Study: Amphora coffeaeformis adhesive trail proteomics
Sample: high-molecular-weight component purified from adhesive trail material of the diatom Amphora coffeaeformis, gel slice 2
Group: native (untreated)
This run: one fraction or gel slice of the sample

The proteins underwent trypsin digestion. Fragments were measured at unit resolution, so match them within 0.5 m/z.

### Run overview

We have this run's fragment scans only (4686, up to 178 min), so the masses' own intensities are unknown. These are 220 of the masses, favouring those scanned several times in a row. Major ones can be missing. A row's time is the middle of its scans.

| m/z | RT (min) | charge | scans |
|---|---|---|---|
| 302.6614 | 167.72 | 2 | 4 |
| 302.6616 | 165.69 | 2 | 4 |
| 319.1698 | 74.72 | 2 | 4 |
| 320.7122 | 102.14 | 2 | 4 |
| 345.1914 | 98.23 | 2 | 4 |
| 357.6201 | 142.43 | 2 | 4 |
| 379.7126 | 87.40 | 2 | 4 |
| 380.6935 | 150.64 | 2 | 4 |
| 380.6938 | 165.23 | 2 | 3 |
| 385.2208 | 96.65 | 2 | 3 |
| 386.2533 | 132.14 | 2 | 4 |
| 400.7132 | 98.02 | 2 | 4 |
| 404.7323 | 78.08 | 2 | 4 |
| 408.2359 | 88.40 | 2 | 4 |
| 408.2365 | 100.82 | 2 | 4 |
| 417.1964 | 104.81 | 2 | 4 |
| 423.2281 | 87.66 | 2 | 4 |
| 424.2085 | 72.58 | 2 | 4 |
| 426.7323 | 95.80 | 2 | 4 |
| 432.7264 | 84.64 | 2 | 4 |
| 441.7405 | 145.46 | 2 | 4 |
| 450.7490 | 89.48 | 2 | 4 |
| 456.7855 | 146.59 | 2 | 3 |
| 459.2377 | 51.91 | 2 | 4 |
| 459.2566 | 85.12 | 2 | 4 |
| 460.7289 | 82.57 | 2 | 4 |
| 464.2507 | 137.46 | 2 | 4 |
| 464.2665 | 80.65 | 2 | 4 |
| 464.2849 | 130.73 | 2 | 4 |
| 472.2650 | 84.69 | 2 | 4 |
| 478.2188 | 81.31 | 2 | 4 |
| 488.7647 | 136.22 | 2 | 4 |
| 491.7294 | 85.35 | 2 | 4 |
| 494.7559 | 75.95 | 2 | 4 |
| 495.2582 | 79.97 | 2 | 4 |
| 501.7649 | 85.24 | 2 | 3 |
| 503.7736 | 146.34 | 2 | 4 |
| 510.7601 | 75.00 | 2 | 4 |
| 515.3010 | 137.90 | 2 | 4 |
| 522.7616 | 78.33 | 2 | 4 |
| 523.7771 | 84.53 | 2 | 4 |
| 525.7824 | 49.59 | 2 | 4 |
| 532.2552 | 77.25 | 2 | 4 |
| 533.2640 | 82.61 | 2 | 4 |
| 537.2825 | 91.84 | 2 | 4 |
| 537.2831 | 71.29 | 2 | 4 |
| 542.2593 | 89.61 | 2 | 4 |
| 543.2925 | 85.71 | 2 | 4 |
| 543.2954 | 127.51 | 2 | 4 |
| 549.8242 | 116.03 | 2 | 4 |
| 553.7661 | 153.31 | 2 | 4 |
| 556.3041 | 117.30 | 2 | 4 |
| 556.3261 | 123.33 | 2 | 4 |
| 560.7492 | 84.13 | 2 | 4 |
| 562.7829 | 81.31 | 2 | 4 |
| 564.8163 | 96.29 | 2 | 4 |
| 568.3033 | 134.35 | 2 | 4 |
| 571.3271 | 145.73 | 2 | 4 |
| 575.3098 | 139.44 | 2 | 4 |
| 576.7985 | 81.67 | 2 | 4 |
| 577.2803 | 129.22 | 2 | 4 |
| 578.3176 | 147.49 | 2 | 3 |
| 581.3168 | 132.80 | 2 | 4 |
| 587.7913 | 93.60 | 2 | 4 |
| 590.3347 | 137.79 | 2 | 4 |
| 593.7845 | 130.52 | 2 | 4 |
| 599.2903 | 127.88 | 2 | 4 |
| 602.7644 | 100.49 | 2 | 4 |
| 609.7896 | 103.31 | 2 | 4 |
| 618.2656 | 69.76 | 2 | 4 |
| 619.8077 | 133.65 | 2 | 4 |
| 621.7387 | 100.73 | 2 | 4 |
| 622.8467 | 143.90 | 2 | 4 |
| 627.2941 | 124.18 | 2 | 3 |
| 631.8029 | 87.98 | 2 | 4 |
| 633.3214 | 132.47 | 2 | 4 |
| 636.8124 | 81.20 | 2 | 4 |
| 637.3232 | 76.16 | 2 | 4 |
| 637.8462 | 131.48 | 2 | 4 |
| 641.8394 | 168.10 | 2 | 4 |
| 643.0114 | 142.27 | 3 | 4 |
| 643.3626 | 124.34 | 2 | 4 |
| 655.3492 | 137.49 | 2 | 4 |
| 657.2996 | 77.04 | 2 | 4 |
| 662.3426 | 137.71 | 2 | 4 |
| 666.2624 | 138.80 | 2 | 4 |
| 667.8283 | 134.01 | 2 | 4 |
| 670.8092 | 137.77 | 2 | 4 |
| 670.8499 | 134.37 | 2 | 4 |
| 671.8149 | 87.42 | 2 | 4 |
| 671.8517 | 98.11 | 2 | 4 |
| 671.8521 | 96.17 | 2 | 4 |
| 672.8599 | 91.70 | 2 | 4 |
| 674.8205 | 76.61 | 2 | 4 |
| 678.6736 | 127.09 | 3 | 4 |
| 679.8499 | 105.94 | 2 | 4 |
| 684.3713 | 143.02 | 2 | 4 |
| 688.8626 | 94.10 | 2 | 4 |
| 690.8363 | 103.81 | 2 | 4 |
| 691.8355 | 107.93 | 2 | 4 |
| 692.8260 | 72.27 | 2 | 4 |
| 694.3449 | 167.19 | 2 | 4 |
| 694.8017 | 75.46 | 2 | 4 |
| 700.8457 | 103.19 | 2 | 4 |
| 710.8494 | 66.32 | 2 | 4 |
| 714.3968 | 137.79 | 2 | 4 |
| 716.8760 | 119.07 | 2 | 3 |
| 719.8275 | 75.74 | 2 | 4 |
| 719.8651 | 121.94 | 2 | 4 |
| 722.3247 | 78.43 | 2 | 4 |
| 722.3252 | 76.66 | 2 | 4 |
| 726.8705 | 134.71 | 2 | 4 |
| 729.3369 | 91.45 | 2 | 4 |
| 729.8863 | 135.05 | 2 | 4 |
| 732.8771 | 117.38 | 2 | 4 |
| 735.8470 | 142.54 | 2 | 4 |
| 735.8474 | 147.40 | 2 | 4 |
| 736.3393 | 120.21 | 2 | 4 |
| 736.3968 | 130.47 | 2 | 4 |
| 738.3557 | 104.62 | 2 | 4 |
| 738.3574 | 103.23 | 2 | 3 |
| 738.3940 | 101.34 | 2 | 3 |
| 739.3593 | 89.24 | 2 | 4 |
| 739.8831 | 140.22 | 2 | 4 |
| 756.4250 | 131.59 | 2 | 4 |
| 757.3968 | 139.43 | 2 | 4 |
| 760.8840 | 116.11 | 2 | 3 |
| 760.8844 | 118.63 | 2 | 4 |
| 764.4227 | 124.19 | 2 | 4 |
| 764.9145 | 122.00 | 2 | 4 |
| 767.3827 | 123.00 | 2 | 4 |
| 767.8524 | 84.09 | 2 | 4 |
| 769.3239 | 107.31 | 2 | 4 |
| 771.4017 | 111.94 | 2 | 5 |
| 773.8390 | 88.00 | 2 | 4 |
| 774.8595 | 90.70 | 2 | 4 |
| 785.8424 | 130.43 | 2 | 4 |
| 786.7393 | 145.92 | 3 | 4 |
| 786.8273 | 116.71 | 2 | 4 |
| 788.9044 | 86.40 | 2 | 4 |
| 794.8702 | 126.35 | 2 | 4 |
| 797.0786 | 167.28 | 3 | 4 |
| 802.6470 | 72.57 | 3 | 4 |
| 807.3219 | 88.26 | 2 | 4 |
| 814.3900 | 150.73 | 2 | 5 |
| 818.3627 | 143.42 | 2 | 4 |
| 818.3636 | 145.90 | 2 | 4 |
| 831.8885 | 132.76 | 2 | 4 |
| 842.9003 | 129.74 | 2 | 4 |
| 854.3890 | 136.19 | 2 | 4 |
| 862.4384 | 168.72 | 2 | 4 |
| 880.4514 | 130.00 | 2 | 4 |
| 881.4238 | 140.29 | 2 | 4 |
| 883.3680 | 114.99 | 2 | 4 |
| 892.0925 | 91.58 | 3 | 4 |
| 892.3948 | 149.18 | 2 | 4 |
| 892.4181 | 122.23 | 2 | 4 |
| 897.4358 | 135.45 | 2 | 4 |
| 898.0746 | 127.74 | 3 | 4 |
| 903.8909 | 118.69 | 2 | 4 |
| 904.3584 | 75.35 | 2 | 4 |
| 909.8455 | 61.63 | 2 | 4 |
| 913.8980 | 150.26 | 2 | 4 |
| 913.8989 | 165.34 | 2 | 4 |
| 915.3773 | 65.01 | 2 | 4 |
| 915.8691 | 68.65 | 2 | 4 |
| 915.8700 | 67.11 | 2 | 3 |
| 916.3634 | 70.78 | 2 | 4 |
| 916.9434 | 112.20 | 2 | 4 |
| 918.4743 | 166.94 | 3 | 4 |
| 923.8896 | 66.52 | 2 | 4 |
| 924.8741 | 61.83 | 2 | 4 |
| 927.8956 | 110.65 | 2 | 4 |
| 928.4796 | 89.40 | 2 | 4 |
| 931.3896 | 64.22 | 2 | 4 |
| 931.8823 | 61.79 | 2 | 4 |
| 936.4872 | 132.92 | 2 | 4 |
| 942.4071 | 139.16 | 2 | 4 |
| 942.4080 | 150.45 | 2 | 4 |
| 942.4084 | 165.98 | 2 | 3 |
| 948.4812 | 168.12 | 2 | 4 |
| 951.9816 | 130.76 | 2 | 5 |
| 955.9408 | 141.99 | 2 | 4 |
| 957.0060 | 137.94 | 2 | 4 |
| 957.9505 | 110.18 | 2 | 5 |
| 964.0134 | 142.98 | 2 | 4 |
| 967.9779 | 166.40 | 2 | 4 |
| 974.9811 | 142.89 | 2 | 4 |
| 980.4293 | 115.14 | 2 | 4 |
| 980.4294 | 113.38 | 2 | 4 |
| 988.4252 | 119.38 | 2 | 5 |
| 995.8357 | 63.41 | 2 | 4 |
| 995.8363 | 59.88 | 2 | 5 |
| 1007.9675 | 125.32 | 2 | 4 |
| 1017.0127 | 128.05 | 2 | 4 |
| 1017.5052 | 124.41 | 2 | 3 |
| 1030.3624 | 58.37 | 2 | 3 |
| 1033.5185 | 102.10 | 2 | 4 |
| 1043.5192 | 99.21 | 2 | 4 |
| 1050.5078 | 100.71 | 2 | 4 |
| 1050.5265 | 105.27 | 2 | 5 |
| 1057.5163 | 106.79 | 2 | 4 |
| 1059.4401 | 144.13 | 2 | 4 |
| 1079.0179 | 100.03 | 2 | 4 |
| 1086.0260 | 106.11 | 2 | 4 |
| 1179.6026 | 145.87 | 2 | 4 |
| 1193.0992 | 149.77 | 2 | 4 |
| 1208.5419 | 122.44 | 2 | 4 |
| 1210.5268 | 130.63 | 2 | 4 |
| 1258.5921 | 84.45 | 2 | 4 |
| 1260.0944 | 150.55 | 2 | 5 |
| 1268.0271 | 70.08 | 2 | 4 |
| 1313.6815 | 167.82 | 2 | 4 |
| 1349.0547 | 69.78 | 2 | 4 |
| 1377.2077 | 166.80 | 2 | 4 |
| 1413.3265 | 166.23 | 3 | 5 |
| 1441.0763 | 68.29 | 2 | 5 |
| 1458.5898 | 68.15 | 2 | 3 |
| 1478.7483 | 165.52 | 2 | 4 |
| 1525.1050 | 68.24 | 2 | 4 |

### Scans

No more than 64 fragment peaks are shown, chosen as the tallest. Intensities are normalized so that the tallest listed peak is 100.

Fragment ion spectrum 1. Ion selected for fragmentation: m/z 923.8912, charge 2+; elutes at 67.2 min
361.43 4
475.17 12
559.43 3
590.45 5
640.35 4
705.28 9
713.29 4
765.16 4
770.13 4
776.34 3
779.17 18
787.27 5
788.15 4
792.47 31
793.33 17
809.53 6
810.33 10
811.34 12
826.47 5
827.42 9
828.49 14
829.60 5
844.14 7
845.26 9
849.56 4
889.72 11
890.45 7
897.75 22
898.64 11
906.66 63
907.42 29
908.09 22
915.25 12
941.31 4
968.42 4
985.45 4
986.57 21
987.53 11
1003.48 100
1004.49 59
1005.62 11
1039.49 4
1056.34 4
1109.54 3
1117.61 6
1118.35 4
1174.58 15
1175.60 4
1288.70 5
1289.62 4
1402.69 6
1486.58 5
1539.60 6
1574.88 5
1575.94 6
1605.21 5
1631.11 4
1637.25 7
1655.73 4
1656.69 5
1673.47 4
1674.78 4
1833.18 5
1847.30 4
Candidate: C(+57.02)LGNNNGNPNSDDNSVR
Certainty: 99%
From: VWFD domain-containing protein (A0A516EZ46)
Fragment matches: [(1003.48, "y9"), (906.66, "y8"), (1004.49, "y9 iso1"), (792.47, "y7"), (986.57, "y9-NH3"), (793.33, "y7 iso1"), (1174.58, "y11"), (915.25, "parent-H2O(2+)"), (475.17, "y4"), (987.53, "y9-NH3 iso1"), (827.42, "b8-NH3"), (705.28, "y6"), (1117.61, "y10"), (1402.69, "y13"), (1288.70, "y12"), (1486.58, "b14"), (1656.69, "b16-NH3 iso1"), (826.47, "b8-H2O"), (590.45, "y5"), (1655.73, "b16-NH3"), (941.31, "b9"), (713.29, "b7-NH3"), (361.43, "y3"), (1175.60, "y11 iso1"), (1289.62, "y12 iso1"), (985.45, "y9-H2O")]

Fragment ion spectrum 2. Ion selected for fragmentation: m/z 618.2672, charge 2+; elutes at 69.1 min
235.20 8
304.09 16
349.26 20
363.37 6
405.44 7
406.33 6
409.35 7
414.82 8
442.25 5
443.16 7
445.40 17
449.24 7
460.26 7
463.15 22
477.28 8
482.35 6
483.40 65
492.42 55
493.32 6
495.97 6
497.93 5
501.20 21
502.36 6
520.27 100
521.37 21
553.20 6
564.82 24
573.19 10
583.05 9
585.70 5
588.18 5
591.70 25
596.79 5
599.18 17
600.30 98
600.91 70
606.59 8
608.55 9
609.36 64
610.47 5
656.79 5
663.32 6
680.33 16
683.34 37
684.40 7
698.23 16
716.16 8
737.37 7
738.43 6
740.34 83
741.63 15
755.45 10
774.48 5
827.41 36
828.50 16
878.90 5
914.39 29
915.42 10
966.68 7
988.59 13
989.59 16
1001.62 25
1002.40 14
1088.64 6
Candidate: FSSSSGYGGGSSR
Certainty: 99%
From: Keratin, type I cytoskeletal 9 (KRT9, P35527, Homo sapiens) (or a close relative), a common contaminant
Fragment matches: [(520.27, "y6"), (740.34, "y8"), (609.36, "parent-H2O(2+)"), (492.42, "y11-H2O(2+)"), (683.34, "y7"), (827.41, "y9"), (914.39, "y10"), (463.15, "y5"), (501.20, "y11(2+)"), (521.37, "y6 iso1"), (349.26, "y3"), (304.09, "b3-H2O"), (828.50, "y9 iso1"), (698.23, "b7-H2O"), (915.42, "y10 iso1"), (235.20, "b2"), (684.40, "y7 iso1"), (553.20, "b6")]

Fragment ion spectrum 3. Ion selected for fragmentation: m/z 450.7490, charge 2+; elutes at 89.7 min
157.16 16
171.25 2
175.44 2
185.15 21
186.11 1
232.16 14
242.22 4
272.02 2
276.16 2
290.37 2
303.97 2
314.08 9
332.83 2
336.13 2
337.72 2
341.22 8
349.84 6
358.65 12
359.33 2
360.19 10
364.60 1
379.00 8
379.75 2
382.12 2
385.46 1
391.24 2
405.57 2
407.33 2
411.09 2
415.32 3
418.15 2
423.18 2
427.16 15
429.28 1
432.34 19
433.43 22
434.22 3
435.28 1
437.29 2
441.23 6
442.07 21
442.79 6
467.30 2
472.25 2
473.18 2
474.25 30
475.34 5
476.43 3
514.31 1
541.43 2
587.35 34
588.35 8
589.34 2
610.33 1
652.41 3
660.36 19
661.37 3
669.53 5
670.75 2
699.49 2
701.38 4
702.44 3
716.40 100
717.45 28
Candidate: AIELNQGR
Certainty: 99%
From: Fucoxanthin-chlorophyll a/c light-harvesting protein (ACOF00016_LOCUS4440, A0A7S3L203)
Fragment matches: [(716.40, "y6"), (587.35, "y5"), (474.25, "y4"), (717.45, "y6 iso1"), (442.07, "parent-H2O(2+)"), (185.15, "b2"), (157.16, "a2 or y1-H2O"), (427.16, "b4"), (232.16, "y2"), (358.65, "y6(2+)"), (360.19, "y3"), (314.08, "b3"), (588.35, "y5 iso1"), (475.34, "y4 iso1"), (652.41, "b6-NH3"), (415.32, "y7(2+)"), (541.43, "b5")]

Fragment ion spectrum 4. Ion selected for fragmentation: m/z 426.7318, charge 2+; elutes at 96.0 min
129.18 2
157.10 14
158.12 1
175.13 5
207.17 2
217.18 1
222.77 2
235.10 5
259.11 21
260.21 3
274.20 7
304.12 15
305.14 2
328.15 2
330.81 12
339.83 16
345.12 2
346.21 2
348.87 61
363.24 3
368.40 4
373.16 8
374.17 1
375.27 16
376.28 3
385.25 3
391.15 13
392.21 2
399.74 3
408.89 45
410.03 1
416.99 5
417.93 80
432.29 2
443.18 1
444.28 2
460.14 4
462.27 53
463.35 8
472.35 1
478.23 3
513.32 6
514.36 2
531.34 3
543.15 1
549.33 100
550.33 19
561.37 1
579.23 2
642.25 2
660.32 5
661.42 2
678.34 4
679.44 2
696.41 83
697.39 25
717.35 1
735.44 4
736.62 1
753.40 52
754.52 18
Candidate: VGFSSTVR
Certainty: 99%
From: VWFD domain-containing protein (A0A516EZ45)
Fragment matches: [(549.33, "y5"), (696.41, "y6"), (417.93, "parent-H2O(2+)"), (348.87, "y6(2+)"), (462.27, "y4"), (753.40, "y7"), (697.39, "y6 iso1"), (550.33, "y5 iso1"), (754.52, "y7 iso1"), (375.27, "y3"), (339.83, "y6-H2O(2+)"), (304.12, "b3"), (157.10, "b2"), (391.15, "b4"), (463.35, "y4 iso1"), (373.16, "b4-H2O"), (274.20, "y2"), (175.13, "y1"), (660.32, "b7-H2O"), (735.44, "y7-H2O"), (460.14, "b5-H2O"), (531.34, "y5-H2O"), (478.23, "b5"), (363.24, "a4"), (376.28, "y3 iso1"), (444.28, "y4-H2O"), (392.21, "b4 iso1"), (661.42, "b7-H2O iso1"), (736.62, "y7-H2O iso1"), (374.17, "b4-H2O iso1")]

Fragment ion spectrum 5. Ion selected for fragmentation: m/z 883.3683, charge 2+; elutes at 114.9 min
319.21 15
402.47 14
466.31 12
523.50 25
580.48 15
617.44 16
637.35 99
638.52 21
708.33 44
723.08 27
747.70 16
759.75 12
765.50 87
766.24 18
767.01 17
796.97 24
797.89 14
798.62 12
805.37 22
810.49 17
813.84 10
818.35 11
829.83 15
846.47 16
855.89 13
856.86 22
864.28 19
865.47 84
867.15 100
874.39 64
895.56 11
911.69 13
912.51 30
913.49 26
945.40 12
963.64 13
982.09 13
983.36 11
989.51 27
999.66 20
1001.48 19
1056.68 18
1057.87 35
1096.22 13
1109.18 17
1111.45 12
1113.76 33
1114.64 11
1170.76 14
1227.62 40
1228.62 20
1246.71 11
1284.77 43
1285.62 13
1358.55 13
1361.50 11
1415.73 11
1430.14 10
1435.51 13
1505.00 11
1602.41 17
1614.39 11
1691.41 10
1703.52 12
Candidate: FSSC(+57.02)GGGGGSFGAGGGFGSR
Certainty: 99%
From: Keratin, type II cytoskeletal 1 (KRT1, P04264, Homo sapiens) (or a close relative), a common contaminant
Fragment matches: [(637.35, "y7"), (765.50, "y9"), (874.39, "parent-H2O(2+)"), (708.33, "y8"), (1284.77, "y16"), (1227.62, "y15"), (1113.76, "y13"), (912.51, "y10"), (723.08, "y17(2+)"), (523.50, "y5"), (638.52, "y7 iso1"), (999.66, "y11"), (1228.62, "y15 iso1"), (1001.48, "b11"), (1056.68, "y12"), (580.48, "y6"), (319.21, "y3"), (1170.76, "y14"), (1285.62, "y16 iso1"), (1111.45, "b13-H2O"), (466.31, "y4"), (895.56, "y10-NH3"), (1114.64, "y13 iso1"), (983.36, "b11-H2O")]

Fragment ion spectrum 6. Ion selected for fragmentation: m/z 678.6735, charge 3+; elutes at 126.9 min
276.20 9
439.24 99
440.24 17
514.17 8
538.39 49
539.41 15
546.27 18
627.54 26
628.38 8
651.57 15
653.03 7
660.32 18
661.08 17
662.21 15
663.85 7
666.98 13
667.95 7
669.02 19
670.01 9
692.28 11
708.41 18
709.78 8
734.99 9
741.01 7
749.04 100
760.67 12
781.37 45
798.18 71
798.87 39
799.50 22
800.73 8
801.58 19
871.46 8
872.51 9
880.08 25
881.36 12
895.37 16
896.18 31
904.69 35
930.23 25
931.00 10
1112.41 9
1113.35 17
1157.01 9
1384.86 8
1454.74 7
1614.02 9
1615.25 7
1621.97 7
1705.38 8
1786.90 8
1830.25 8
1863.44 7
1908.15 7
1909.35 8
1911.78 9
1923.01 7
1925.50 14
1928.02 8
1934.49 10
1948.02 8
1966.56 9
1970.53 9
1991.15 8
Candidate: LIN(+0.98)GDPAVTEGEEGLVYTR
Certainty: 85%
From: Uncharacterized protein (A0A516EZ42)
Fragment matches: [(749.04, "b15(2+)"), (439.24, "y3"), (798.18, "b16(2+)"), (538.39, "y4"), (781.37, "b8"), (904.69, "y17(2+)"), (627.54, "y11(2+)"), (930.23, "b18(2+)"), (880.08, "b17(2+)"), (708.41, "y6"), (440.24, "y3 iso1"), (895.37, "y17-H2O(2+)"), (651.57, "y5"), (539.41, "y4 iso1"), (760.67, "y14(2+)"), (692.28, "b14(2+)"), (276.20, "y2"), (514.17, "b5"), (663.85, "b13(2+)")]

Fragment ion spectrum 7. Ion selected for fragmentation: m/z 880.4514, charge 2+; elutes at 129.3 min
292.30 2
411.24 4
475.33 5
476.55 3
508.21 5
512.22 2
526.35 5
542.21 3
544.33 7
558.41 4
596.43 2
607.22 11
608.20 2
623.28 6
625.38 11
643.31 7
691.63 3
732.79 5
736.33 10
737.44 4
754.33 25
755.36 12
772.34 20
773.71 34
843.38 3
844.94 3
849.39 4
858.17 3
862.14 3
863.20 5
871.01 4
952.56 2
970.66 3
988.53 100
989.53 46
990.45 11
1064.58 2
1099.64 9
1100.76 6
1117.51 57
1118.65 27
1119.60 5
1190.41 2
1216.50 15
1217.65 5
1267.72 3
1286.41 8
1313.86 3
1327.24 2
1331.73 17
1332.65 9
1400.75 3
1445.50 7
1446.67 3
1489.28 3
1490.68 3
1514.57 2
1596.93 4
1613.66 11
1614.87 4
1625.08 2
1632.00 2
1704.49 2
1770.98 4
Candidate: TITLDVEPSDTIDNVK
Certainty: 99%
From: Ubiquitin-like domain-containing protein (ACOF00016_LOCUS4076, A0A7S3P4E7)
Fragment matches: [(988.53, "y9"), (1117.51, "y10"), (989.53, "y9 iso1"), (773.71, "y14(2+)"), (1118.65, "y10 iso1"), (754.33, "b7-H2O"), (772.34, "b7"), (1331.73, "y12"), (1216.50, "y11"), (755.36, "b7-H2O iso1"), (625.38, "b6-H2O"), (1613.66, "b15"), (1332.65, "y12 iso1"), (1099.64, "y10-H2O"), (643.31, "b6"), (544.33, "b5"), (1100.76, "y10-H2O iso1"), (526.35, "b5-H2O"), (1217.65, "y11 iso1"), (475.33, "y4"), (411.24, "b4-H2O"), (1267.72, "b12-H2O"), (1400.75, "b13"), (1514.57, "b14")]

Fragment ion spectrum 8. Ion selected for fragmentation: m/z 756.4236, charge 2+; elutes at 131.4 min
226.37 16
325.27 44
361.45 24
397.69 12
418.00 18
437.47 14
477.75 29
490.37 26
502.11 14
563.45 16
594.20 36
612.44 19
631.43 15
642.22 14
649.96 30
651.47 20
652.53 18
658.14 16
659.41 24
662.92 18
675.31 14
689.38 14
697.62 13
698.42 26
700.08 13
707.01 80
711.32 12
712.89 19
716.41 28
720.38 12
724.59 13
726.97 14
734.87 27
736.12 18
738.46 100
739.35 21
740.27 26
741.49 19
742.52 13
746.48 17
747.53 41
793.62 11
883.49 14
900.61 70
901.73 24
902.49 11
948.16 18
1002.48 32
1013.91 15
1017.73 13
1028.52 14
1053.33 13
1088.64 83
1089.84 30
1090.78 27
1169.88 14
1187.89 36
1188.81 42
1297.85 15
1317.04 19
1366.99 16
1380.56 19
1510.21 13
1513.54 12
Candidate: VPQVSTPTLVEVSR
Certainty: 95%
From: Albumin (ALB, P02769, Bos taurus), a common contaminant
Fragment matches: [(1088.64, "y10"), (707.01, "y13(2+)"), (900.61, "y8"), (325.27, "b3"), (747.53, "parent-H2O(2+)"), (1187.89, "y11"), (594.20, "y11(2+)"), (1089.84, "y10 iso1"), (490.37, "y4"), (901.73, "y8 iso1"), (361.45, "y3"), (612.44, "b6"), (1297.85, "y12-H2O")]

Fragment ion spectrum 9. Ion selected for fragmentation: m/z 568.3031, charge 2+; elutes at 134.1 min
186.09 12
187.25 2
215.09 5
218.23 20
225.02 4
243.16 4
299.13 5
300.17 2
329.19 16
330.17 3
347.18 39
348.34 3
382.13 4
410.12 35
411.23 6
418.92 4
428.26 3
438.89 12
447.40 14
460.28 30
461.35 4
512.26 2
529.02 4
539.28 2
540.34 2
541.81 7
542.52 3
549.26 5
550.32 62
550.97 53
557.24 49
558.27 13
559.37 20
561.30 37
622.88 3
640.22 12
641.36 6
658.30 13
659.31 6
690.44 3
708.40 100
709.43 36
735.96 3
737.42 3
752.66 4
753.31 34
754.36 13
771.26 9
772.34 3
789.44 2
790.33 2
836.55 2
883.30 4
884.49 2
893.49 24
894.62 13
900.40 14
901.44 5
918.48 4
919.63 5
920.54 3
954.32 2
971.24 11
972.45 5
Candidate: ELGQFTIEAK
Certainty: 99%
From: VWFD domain-containing protein (A0A516EZ61)
Fragment matches: [(708.40, "y6"), (557.24, "b5-H2O"), (347.18, "y3"), (561.30, "y5"), (709.43, "y6 iso1"), (410.12, "b4-H2O"), (460.28, "y4"), (893.49, "y8"), (218.23, "y2"), (559.37, "parent-H2O(2+)"), (329.19, "y3-H2O"), (447.40, "y8(2+)"), (900.40, "b8-H2O"), (658.30, "b6-H2O"), (894.62, "y8 iso1"), (215.09, "a2"), (243.16, "b2"), (918.48, "b8"), (418.92, "y7(2+)"), (461.35, "y4 iso1"), (690.44, "y6-H2O"), (428.26, "b4"), (789.44, "b7")]

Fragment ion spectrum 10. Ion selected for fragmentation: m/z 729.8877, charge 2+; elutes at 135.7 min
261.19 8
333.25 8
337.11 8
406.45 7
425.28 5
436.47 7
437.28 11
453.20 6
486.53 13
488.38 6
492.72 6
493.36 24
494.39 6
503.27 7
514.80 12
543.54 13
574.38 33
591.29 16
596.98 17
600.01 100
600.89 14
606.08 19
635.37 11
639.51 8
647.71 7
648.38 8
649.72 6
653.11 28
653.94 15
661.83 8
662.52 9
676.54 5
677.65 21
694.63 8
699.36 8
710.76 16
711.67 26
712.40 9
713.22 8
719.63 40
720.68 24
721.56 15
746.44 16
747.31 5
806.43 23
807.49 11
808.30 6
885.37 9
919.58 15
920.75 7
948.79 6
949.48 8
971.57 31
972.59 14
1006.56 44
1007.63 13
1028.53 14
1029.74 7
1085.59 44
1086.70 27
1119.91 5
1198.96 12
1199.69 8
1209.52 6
Candidate: FIIGGPQGDAGLTGR
Certainty: 99%
From: methionine adenosyltransferase (ACOF00016_LOCUS11721, A0A7S3L9U5)
Fragment matches: [(600.01, "y13(2+)"), (1085.59, "y12"), (574.38, "y6"), (971.57, "y10"), (1086.70, "y12 iso1"), (746.44, "y8"), (1028.53, "y11"), (972.59, "y10 iso1"), (543.54, "y12(2+)"), (486.53, "y10(2+)"), (514.80, "y11(2+)"), (885.37, "b9"), (261.19, "b2"), (333.25, "y3"), (1199.69, "a13"), (503.27, "y5"), (488.38, "b5"), (747.31, "y8 iso1")]

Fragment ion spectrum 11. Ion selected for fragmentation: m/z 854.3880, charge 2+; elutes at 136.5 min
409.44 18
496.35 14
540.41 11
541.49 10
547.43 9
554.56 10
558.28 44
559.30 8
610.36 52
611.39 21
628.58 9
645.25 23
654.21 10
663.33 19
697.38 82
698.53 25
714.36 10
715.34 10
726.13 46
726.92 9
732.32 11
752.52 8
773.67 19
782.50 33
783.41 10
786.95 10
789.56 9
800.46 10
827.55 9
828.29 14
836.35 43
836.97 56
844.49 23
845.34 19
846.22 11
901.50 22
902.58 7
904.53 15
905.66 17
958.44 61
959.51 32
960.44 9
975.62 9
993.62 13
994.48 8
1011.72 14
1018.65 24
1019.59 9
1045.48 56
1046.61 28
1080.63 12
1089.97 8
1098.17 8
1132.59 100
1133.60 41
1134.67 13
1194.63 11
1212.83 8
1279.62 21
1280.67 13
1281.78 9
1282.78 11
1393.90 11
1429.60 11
Candidate: GSLGGGFSSGGFSGGSFSR
Certainty: 99%
From: Keratin, type I cytoskeletal 10 (KRT10, P13645, Homo sapiens) (or a close relative), a common contaminant
Fragment matches: [(1132.59, "y12"), (697.38, "y7"), (958.44, "y10"), (1045.48, "y11"), (610.36, "y6"), (726.13, "y16(2+)"), (558.28, "b7-H2O"), (1133.60, "y12 iso1"), (782.50, "y17(2+)"), (959.51, "y10 iso1"), (1046.61, "y11 iso1"), (698.53, "y7 iso1"), (844.49, "y8"), (645.25, "b8-H2O"), (901.50, "y9"), (1279.62, "y13"), (611.39, "y6 iso1"), (663.33, "b8"), (496.35, "y4"), (1280.67, "y13 iso1"), (732.32, "b9-H2O"), (1194.63, "b15-H2O"), (559.30, "b7-H2O iso1"), (1212.83, "b15"), (902.58, "y9 iso1")]

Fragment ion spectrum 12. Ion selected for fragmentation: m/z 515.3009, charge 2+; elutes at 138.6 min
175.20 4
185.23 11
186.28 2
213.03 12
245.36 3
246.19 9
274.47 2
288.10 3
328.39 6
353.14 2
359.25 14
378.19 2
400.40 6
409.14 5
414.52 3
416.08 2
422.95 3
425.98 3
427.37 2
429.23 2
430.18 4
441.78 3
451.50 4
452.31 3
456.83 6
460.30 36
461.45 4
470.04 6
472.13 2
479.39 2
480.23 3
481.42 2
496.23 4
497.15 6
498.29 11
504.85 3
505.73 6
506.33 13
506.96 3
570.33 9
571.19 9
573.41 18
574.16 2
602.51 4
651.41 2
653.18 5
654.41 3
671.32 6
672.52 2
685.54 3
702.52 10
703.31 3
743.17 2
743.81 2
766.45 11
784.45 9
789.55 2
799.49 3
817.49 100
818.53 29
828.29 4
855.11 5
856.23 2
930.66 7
Candidate: VLDELTLAR
Certainty: 99%
From: Keratin, type I cytoskeletal 14 (KRT14, P02533, Homo sapiens) (or a close relative), a common contaminant
Fragment matches: [(817.49, "y7"), (460.30, "y4"), (818.53, "y7 iso1"), (573.41, "y5"), (359.25, "y3"), (506.33, "parent-H2O(2+)"), (213.03, "b2"), (766.45, "b7-H2O"), (185.23, "a2"), (702.52, "y6"), (570.33, "b5"), (784.45, "b7"), (246.19, "y2"), (671.32, "b6"), (461.45, "y4 iso1"), (175.20, "y1"), (799.49, "y7-H2O")]

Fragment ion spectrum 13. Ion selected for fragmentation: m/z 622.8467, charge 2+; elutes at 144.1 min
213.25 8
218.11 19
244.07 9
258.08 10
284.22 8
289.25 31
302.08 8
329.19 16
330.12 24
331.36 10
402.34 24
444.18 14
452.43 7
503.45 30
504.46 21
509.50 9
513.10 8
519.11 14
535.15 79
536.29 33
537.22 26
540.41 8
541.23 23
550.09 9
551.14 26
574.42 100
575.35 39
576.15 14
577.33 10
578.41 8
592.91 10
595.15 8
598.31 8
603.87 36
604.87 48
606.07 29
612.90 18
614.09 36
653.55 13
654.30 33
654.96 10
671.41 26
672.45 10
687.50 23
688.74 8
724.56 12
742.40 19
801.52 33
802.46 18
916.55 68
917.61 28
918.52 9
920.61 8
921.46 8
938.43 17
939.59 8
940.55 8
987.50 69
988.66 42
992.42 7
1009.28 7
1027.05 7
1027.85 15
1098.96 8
Candidate: SGLADNIATLAAK
Certainty: 99%
From: TOG domain-containing protein (ACOF00016_LOCUS6237, A0A7S3L267)
Fragment matches: [(574.42, "y6"), (987.50, "y10"), (916.55, "y9"), (988.66, "y10 iso1"), (575.35, "y6 iso1"), (614.09, "parent-H2O(2+)"), (801.52, "y8"), (289.25, "y3"), (503.45, "y5"), (917.61, "y9 iso1"), (671.41, "b7"), (551.14, "y11(2+)"), (402.34, "y4"), (541.23, "b6-NH3"), (687.50, "y7"), (218.11, "y2"), (742.40, "b8"), (802.46, "y8 iso1"), (329.19, "b4"), (444.18, "b5"), (672.45, "b7 iso1"), (258.08, "b3"), (540.41, "b6-H2O")]

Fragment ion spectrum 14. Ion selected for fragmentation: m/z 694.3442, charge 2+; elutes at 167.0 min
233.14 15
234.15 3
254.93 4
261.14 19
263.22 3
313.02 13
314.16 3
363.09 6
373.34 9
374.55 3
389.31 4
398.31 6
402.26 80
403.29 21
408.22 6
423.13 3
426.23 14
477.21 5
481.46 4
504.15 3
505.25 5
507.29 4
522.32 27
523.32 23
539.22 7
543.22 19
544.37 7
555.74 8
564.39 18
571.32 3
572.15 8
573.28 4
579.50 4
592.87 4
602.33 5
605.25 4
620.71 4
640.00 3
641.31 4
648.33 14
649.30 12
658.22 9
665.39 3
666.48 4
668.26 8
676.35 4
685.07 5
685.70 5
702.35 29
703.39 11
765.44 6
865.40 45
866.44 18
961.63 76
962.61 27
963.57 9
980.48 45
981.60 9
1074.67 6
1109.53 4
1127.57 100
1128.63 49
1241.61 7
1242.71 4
Candidate: FLFDYPTDLEK
Certainty: 99%
From: VWFD domain-containing protein (A0A516EZ43)
Fragment matches: [(1127.57, "y9"), (1128.63, "y9 iso1"), (865.40, "y7"), (980.48, "y8"), (702.35, "y6"), (261.14, "b2"), (564.39, "y9(2+)"), (233.14, "a2"), (703.39, "y6 iso1"), (981.60, "y8 iso1"), (668.26, "b5-H2O"), (1241.61, "b10"), (408.22, "b3"), (765.44, "b6-H2O"), (505.25, "b4-H2O"), (389.31, "y3"), (605.25, "y5"), (1242.71, "b10 iso1"), (1109.53, "y9-H2O"), (504.15, "y4")]

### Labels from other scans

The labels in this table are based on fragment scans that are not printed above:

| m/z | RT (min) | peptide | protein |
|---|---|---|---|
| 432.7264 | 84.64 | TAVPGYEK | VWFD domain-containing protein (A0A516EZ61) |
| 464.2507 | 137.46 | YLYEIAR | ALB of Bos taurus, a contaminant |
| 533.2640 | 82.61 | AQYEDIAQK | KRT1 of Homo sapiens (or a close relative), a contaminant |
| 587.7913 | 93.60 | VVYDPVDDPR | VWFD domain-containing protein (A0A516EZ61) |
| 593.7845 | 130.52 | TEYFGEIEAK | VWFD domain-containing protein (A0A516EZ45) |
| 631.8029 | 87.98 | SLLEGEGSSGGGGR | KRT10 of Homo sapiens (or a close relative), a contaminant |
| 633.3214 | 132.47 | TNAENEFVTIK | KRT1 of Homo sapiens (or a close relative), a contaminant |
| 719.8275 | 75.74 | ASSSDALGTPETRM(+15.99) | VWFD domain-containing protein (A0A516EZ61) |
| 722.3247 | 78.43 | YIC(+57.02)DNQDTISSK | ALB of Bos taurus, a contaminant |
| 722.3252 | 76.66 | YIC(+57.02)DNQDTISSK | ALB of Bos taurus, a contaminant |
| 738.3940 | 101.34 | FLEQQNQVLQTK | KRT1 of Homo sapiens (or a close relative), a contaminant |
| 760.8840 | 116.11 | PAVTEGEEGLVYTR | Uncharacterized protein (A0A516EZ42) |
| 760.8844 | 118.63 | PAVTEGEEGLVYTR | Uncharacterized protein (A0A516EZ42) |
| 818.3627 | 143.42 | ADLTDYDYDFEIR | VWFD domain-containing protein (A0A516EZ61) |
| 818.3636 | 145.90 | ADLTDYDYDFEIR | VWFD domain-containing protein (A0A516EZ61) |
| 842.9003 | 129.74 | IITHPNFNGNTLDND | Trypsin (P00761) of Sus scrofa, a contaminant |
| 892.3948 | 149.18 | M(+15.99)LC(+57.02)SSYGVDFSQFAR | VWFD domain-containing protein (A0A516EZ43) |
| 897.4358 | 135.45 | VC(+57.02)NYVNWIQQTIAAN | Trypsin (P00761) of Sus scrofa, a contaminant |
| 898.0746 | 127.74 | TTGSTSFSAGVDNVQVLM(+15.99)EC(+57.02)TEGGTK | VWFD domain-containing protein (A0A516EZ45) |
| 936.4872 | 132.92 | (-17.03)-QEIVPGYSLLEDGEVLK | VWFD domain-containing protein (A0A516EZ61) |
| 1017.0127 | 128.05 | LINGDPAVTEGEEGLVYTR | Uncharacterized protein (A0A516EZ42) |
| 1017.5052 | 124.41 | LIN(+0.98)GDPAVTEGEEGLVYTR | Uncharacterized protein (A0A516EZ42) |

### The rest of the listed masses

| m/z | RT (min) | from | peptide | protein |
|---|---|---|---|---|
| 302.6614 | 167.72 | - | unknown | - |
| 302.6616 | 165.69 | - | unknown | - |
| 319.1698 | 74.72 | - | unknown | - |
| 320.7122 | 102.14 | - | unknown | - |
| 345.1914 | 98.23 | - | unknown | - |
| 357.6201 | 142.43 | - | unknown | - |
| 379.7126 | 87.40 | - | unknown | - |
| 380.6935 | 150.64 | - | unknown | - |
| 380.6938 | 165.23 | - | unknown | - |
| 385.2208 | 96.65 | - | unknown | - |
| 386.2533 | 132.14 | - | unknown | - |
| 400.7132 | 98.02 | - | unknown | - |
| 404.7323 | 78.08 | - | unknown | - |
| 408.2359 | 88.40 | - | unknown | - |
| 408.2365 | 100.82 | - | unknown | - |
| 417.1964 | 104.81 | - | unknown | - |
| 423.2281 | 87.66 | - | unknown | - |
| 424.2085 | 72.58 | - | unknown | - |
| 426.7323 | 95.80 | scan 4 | VGFSSTVR | VWFD domain-containing protein (A0A516EZ45) |
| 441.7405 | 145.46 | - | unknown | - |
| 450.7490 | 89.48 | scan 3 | AIELNQGR | Fucoxanthin-chlorophyll a/c light-harvesting protein (A0A7S3L203) |
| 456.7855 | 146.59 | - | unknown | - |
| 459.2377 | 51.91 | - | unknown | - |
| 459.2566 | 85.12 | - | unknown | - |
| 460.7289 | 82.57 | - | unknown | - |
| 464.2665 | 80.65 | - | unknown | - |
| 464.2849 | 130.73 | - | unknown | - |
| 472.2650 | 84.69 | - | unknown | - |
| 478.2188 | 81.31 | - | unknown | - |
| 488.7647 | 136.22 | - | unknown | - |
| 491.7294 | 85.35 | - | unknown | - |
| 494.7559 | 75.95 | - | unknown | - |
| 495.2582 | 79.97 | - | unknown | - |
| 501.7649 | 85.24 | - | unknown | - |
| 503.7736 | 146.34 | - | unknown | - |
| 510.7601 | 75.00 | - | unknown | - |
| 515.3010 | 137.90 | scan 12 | VLDELTLAR | KRT14 of Homo sapiens (or a close relative), a contaminant |
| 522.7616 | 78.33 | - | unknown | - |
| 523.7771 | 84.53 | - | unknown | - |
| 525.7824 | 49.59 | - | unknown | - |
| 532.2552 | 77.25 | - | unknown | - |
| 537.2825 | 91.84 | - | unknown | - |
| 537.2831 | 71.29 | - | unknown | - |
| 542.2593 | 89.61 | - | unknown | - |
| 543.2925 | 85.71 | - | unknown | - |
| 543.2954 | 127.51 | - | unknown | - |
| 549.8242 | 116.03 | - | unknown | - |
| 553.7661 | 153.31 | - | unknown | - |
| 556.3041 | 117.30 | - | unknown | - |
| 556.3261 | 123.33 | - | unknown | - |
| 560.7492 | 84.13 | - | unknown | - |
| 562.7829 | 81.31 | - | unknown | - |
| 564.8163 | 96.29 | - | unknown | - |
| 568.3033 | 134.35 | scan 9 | ELGQFTIEAK | VWFD domain-containing protein (A0A516EZ61) |
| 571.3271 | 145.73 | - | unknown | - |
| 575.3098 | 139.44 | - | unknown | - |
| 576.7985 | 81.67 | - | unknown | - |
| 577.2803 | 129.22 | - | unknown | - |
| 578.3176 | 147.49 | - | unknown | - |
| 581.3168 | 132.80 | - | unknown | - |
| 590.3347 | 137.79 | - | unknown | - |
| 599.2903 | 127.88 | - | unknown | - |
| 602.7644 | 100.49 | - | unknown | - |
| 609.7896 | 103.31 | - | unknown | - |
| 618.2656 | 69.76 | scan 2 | FSSSSGYGGGSSR | KRT9 of Homo sapiens (or a close relative), a contaminant |
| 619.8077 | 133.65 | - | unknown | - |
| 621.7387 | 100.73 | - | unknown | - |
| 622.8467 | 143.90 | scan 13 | SGLADNIATLAAK | TOG domain-containing protein (A0A7S3L267) |
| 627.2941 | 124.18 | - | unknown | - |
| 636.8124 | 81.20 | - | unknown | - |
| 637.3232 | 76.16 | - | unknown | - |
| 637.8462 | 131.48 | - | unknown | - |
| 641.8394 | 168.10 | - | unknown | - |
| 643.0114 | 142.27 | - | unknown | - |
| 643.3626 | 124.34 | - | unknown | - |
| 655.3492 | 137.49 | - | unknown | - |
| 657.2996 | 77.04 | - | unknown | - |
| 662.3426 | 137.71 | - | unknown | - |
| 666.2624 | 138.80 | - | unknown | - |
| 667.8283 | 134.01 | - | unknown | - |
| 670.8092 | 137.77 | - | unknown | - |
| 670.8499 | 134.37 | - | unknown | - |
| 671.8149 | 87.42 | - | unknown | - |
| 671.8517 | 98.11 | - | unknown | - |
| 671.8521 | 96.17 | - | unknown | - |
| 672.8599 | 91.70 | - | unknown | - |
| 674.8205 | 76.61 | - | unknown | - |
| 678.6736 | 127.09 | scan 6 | LIN(+0.98)GDPAVTEGEEGLVYTR | Uncharacterized protein (A0A516EZ42) |
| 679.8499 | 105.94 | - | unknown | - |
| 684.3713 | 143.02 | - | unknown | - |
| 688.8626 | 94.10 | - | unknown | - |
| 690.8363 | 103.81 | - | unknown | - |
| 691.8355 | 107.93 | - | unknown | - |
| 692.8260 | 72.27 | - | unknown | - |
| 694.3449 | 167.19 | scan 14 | FLFDYPTDLEK | VWFD domain-containing protein (A0A516EZ43) |
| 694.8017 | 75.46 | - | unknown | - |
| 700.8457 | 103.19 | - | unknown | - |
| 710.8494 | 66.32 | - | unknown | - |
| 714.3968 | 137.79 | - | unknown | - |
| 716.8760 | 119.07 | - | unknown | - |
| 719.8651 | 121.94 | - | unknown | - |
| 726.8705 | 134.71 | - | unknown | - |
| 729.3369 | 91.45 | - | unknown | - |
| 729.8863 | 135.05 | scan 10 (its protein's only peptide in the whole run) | FIIGGPQGDAGLTGR | methionine adenosyltransferase (A0A7S3L9U5) (rests on one peptide) |
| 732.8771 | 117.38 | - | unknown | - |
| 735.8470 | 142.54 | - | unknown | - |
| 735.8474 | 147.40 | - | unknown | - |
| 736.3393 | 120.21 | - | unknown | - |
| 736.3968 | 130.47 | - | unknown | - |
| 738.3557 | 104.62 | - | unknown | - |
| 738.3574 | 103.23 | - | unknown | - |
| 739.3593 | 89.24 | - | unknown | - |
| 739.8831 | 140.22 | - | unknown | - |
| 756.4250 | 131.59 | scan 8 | VPQVSTPTLVEVSR | ALB of Bos taurus, a contaminant |
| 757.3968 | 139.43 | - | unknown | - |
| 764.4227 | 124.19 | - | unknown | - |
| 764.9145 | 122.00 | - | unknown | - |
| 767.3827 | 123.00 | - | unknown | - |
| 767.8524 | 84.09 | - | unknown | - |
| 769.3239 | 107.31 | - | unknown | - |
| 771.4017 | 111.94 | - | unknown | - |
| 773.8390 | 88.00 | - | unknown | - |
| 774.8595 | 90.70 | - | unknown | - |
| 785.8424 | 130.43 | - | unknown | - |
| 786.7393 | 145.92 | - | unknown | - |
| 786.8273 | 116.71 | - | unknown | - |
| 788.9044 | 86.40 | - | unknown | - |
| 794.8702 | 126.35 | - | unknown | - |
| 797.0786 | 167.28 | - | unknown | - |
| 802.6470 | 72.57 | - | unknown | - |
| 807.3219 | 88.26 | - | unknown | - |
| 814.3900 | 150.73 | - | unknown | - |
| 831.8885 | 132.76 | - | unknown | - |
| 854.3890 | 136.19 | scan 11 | GSLGGGFSSGGFSGGSFSR | KRT10 of Homo sapiens (or a close relative), a contaminant |
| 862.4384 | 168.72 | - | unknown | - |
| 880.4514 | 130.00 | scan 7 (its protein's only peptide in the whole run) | TITLDVEPSDTIDNVK | Ubiquitin-like domain-containing protein (A0A7S3P4E7) (rests on one peptide) |
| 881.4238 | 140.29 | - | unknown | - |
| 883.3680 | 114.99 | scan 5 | FSSC(+57.02)GGGGGSFGAGGGFGSR | KRT1 of Homo sapiens (or a close relative), a contaminant |
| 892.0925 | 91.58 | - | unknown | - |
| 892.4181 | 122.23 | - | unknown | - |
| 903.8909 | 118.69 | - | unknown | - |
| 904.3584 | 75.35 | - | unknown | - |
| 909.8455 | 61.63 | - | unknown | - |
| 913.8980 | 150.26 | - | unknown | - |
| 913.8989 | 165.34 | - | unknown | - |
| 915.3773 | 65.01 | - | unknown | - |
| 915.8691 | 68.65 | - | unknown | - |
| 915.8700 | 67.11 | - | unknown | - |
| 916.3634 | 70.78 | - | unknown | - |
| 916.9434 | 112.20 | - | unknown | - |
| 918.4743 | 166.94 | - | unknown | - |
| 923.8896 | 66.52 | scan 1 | C(+57.02)LGNNNGNPNSDDNSVR | VWFD domain-containing protein (A0A516EZ46) |
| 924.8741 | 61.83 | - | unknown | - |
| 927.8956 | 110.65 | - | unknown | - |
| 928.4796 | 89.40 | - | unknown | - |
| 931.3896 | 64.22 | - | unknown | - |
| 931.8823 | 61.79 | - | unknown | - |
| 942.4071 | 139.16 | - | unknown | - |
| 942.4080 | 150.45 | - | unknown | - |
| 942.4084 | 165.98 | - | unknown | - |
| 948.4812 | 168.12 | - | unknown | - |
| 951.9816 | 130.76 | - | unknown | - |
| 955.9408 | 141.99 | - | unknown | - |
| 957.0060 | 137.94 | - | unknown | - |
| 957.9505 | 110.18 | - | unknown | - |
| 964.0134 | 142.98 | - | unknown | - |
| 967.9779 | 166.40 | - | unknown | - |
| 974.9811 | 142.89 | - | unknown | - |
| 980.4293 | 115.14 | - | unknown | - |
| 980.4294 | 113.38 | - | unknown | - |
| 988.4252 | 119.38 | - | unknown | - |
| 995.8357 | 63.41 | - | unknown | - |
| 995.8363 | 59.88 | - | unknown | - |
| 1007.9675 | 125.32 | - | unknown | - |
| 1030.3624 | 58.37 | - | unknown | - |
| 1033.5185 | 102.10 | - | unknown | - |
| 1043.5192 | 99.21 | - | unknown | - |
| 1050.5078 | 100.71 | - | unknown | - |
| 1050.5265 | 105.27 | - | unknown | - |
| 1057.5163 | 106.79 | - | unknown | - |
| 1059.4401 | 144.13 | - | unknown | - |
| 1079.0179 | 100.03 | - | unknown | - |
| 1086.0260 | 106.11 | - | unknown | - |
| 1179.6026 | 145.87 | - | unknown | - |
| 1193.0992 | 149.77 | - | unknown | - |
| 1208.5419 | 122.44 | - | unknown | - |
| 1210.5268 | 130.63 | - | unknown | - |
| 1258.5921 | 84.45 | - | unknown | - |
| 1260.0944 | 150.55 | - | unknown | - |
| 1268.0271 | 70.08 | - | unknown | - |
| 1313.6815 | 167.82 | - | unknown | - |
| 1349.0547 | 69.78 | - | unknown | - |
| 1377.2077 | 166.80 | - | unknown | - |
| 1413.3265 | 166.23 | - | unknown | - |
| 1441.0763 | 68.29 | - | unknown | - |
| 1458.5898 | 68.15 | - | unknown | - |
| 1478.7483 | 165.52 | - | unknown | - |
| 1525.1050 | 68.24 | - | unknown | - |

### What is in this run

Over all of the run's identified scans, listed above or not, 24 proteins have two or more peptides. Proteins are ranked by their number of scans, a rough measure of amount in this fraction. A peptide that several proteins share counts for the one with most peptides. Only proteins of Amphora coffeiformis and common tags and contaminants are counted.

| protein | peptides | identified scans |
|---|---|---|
| Trypsin (P00761, Sus scrofa), a common contaminant | 8 | 240 |
| VWFD domain-containing protein (A0A516EZ61) | 15 | 112 |
| Keratin, type II cytoskeletal 1 (KRT1, P04264, Homo sapiens), a common contaminant | 11 | 51 |
| Keratin, type I cytoskeletal 9 (KRT9, P35527, Homo sapiens), a common contaminant | 6 | 40 |
| VWFD domain-containing protein (A0A516EZ45) | 5 | 40 |
| Uncharacterized protein (A0A516EZ42) | 5 | 32 |
| Albumin (ALB, P02769, Bos taurus), a common contaminant | 7 | 31 |
| VWFD domain-containing protein (A0A516EZ46) | 3 | 30 |
| Keratin, type I cytoskeletal 10 (KRT10, P13645, Homo sapiens), a common contaminant | 7 | 28 |
| ATP synthase subunit beta (ACOF00016_LOCUS10512, A0A7S3P4X2) | 6 | 20 |
| VWFD domain-containing protein (A0A516EZ43) | 6 | 17 |
| Heat shock protein 70 (ACOF00016_LOCUS4304, A0A7S3KZX9) | 5 | 17 |
| Keratin, type II cytoskeletal 2 epidermal (KRT2, P35908, Homo sapiens), a common contaminant | 3 | 12 |
| Keratin, type I cytoskeletal 14 (KRT14, P02533, Homo sapiens), a common contaminant | 3 | 9 |
| Ribulose bisphosphate carboxylase large chain (ACOF00016_LOCUS1220, A0A7S3KWI0) | 3 | 9 |
| ATP synthase subunit beta (ACOF00016_LOCUS9423, A0A7S3L6J6) | 2 | 9 |
| Actin (ACOF00016_LOCUS7349, A0A6S8K541) | 3 | 8 |
| Fucoxanthin-chlorophyll a/c light-harvesting protein (ACOF00016_LOCUS4440, A0A7S3L203) | 2 | 8 |
| TOG domain-containing protein (ACOF00016_LOCUS6237, A0A7S3L267) | 2 | 6 |
| Keratin, type II cytoskeletal 6A (KRT6A, P02538, Homo sapiens), a common contaminant | 3 | 4 |
| Uncharacterized protein (ACOF00016_LOCUS8861, A0A7S3P7V3) | 2 | 3 |
| Oxygen-evolving enhancer protein (ACOF00016_LOCUS10568, A0A7S3P902) | 2 | 3 |
| Uncharacterized protein (ACOF00016_LOCUS17209, A0A7S3LIC3) | 2 | 3 |
| Keratin, type II cytoskeletal 5 (KRT5, P13647, Homo sapiens), a common contaminant | 2 | 2 |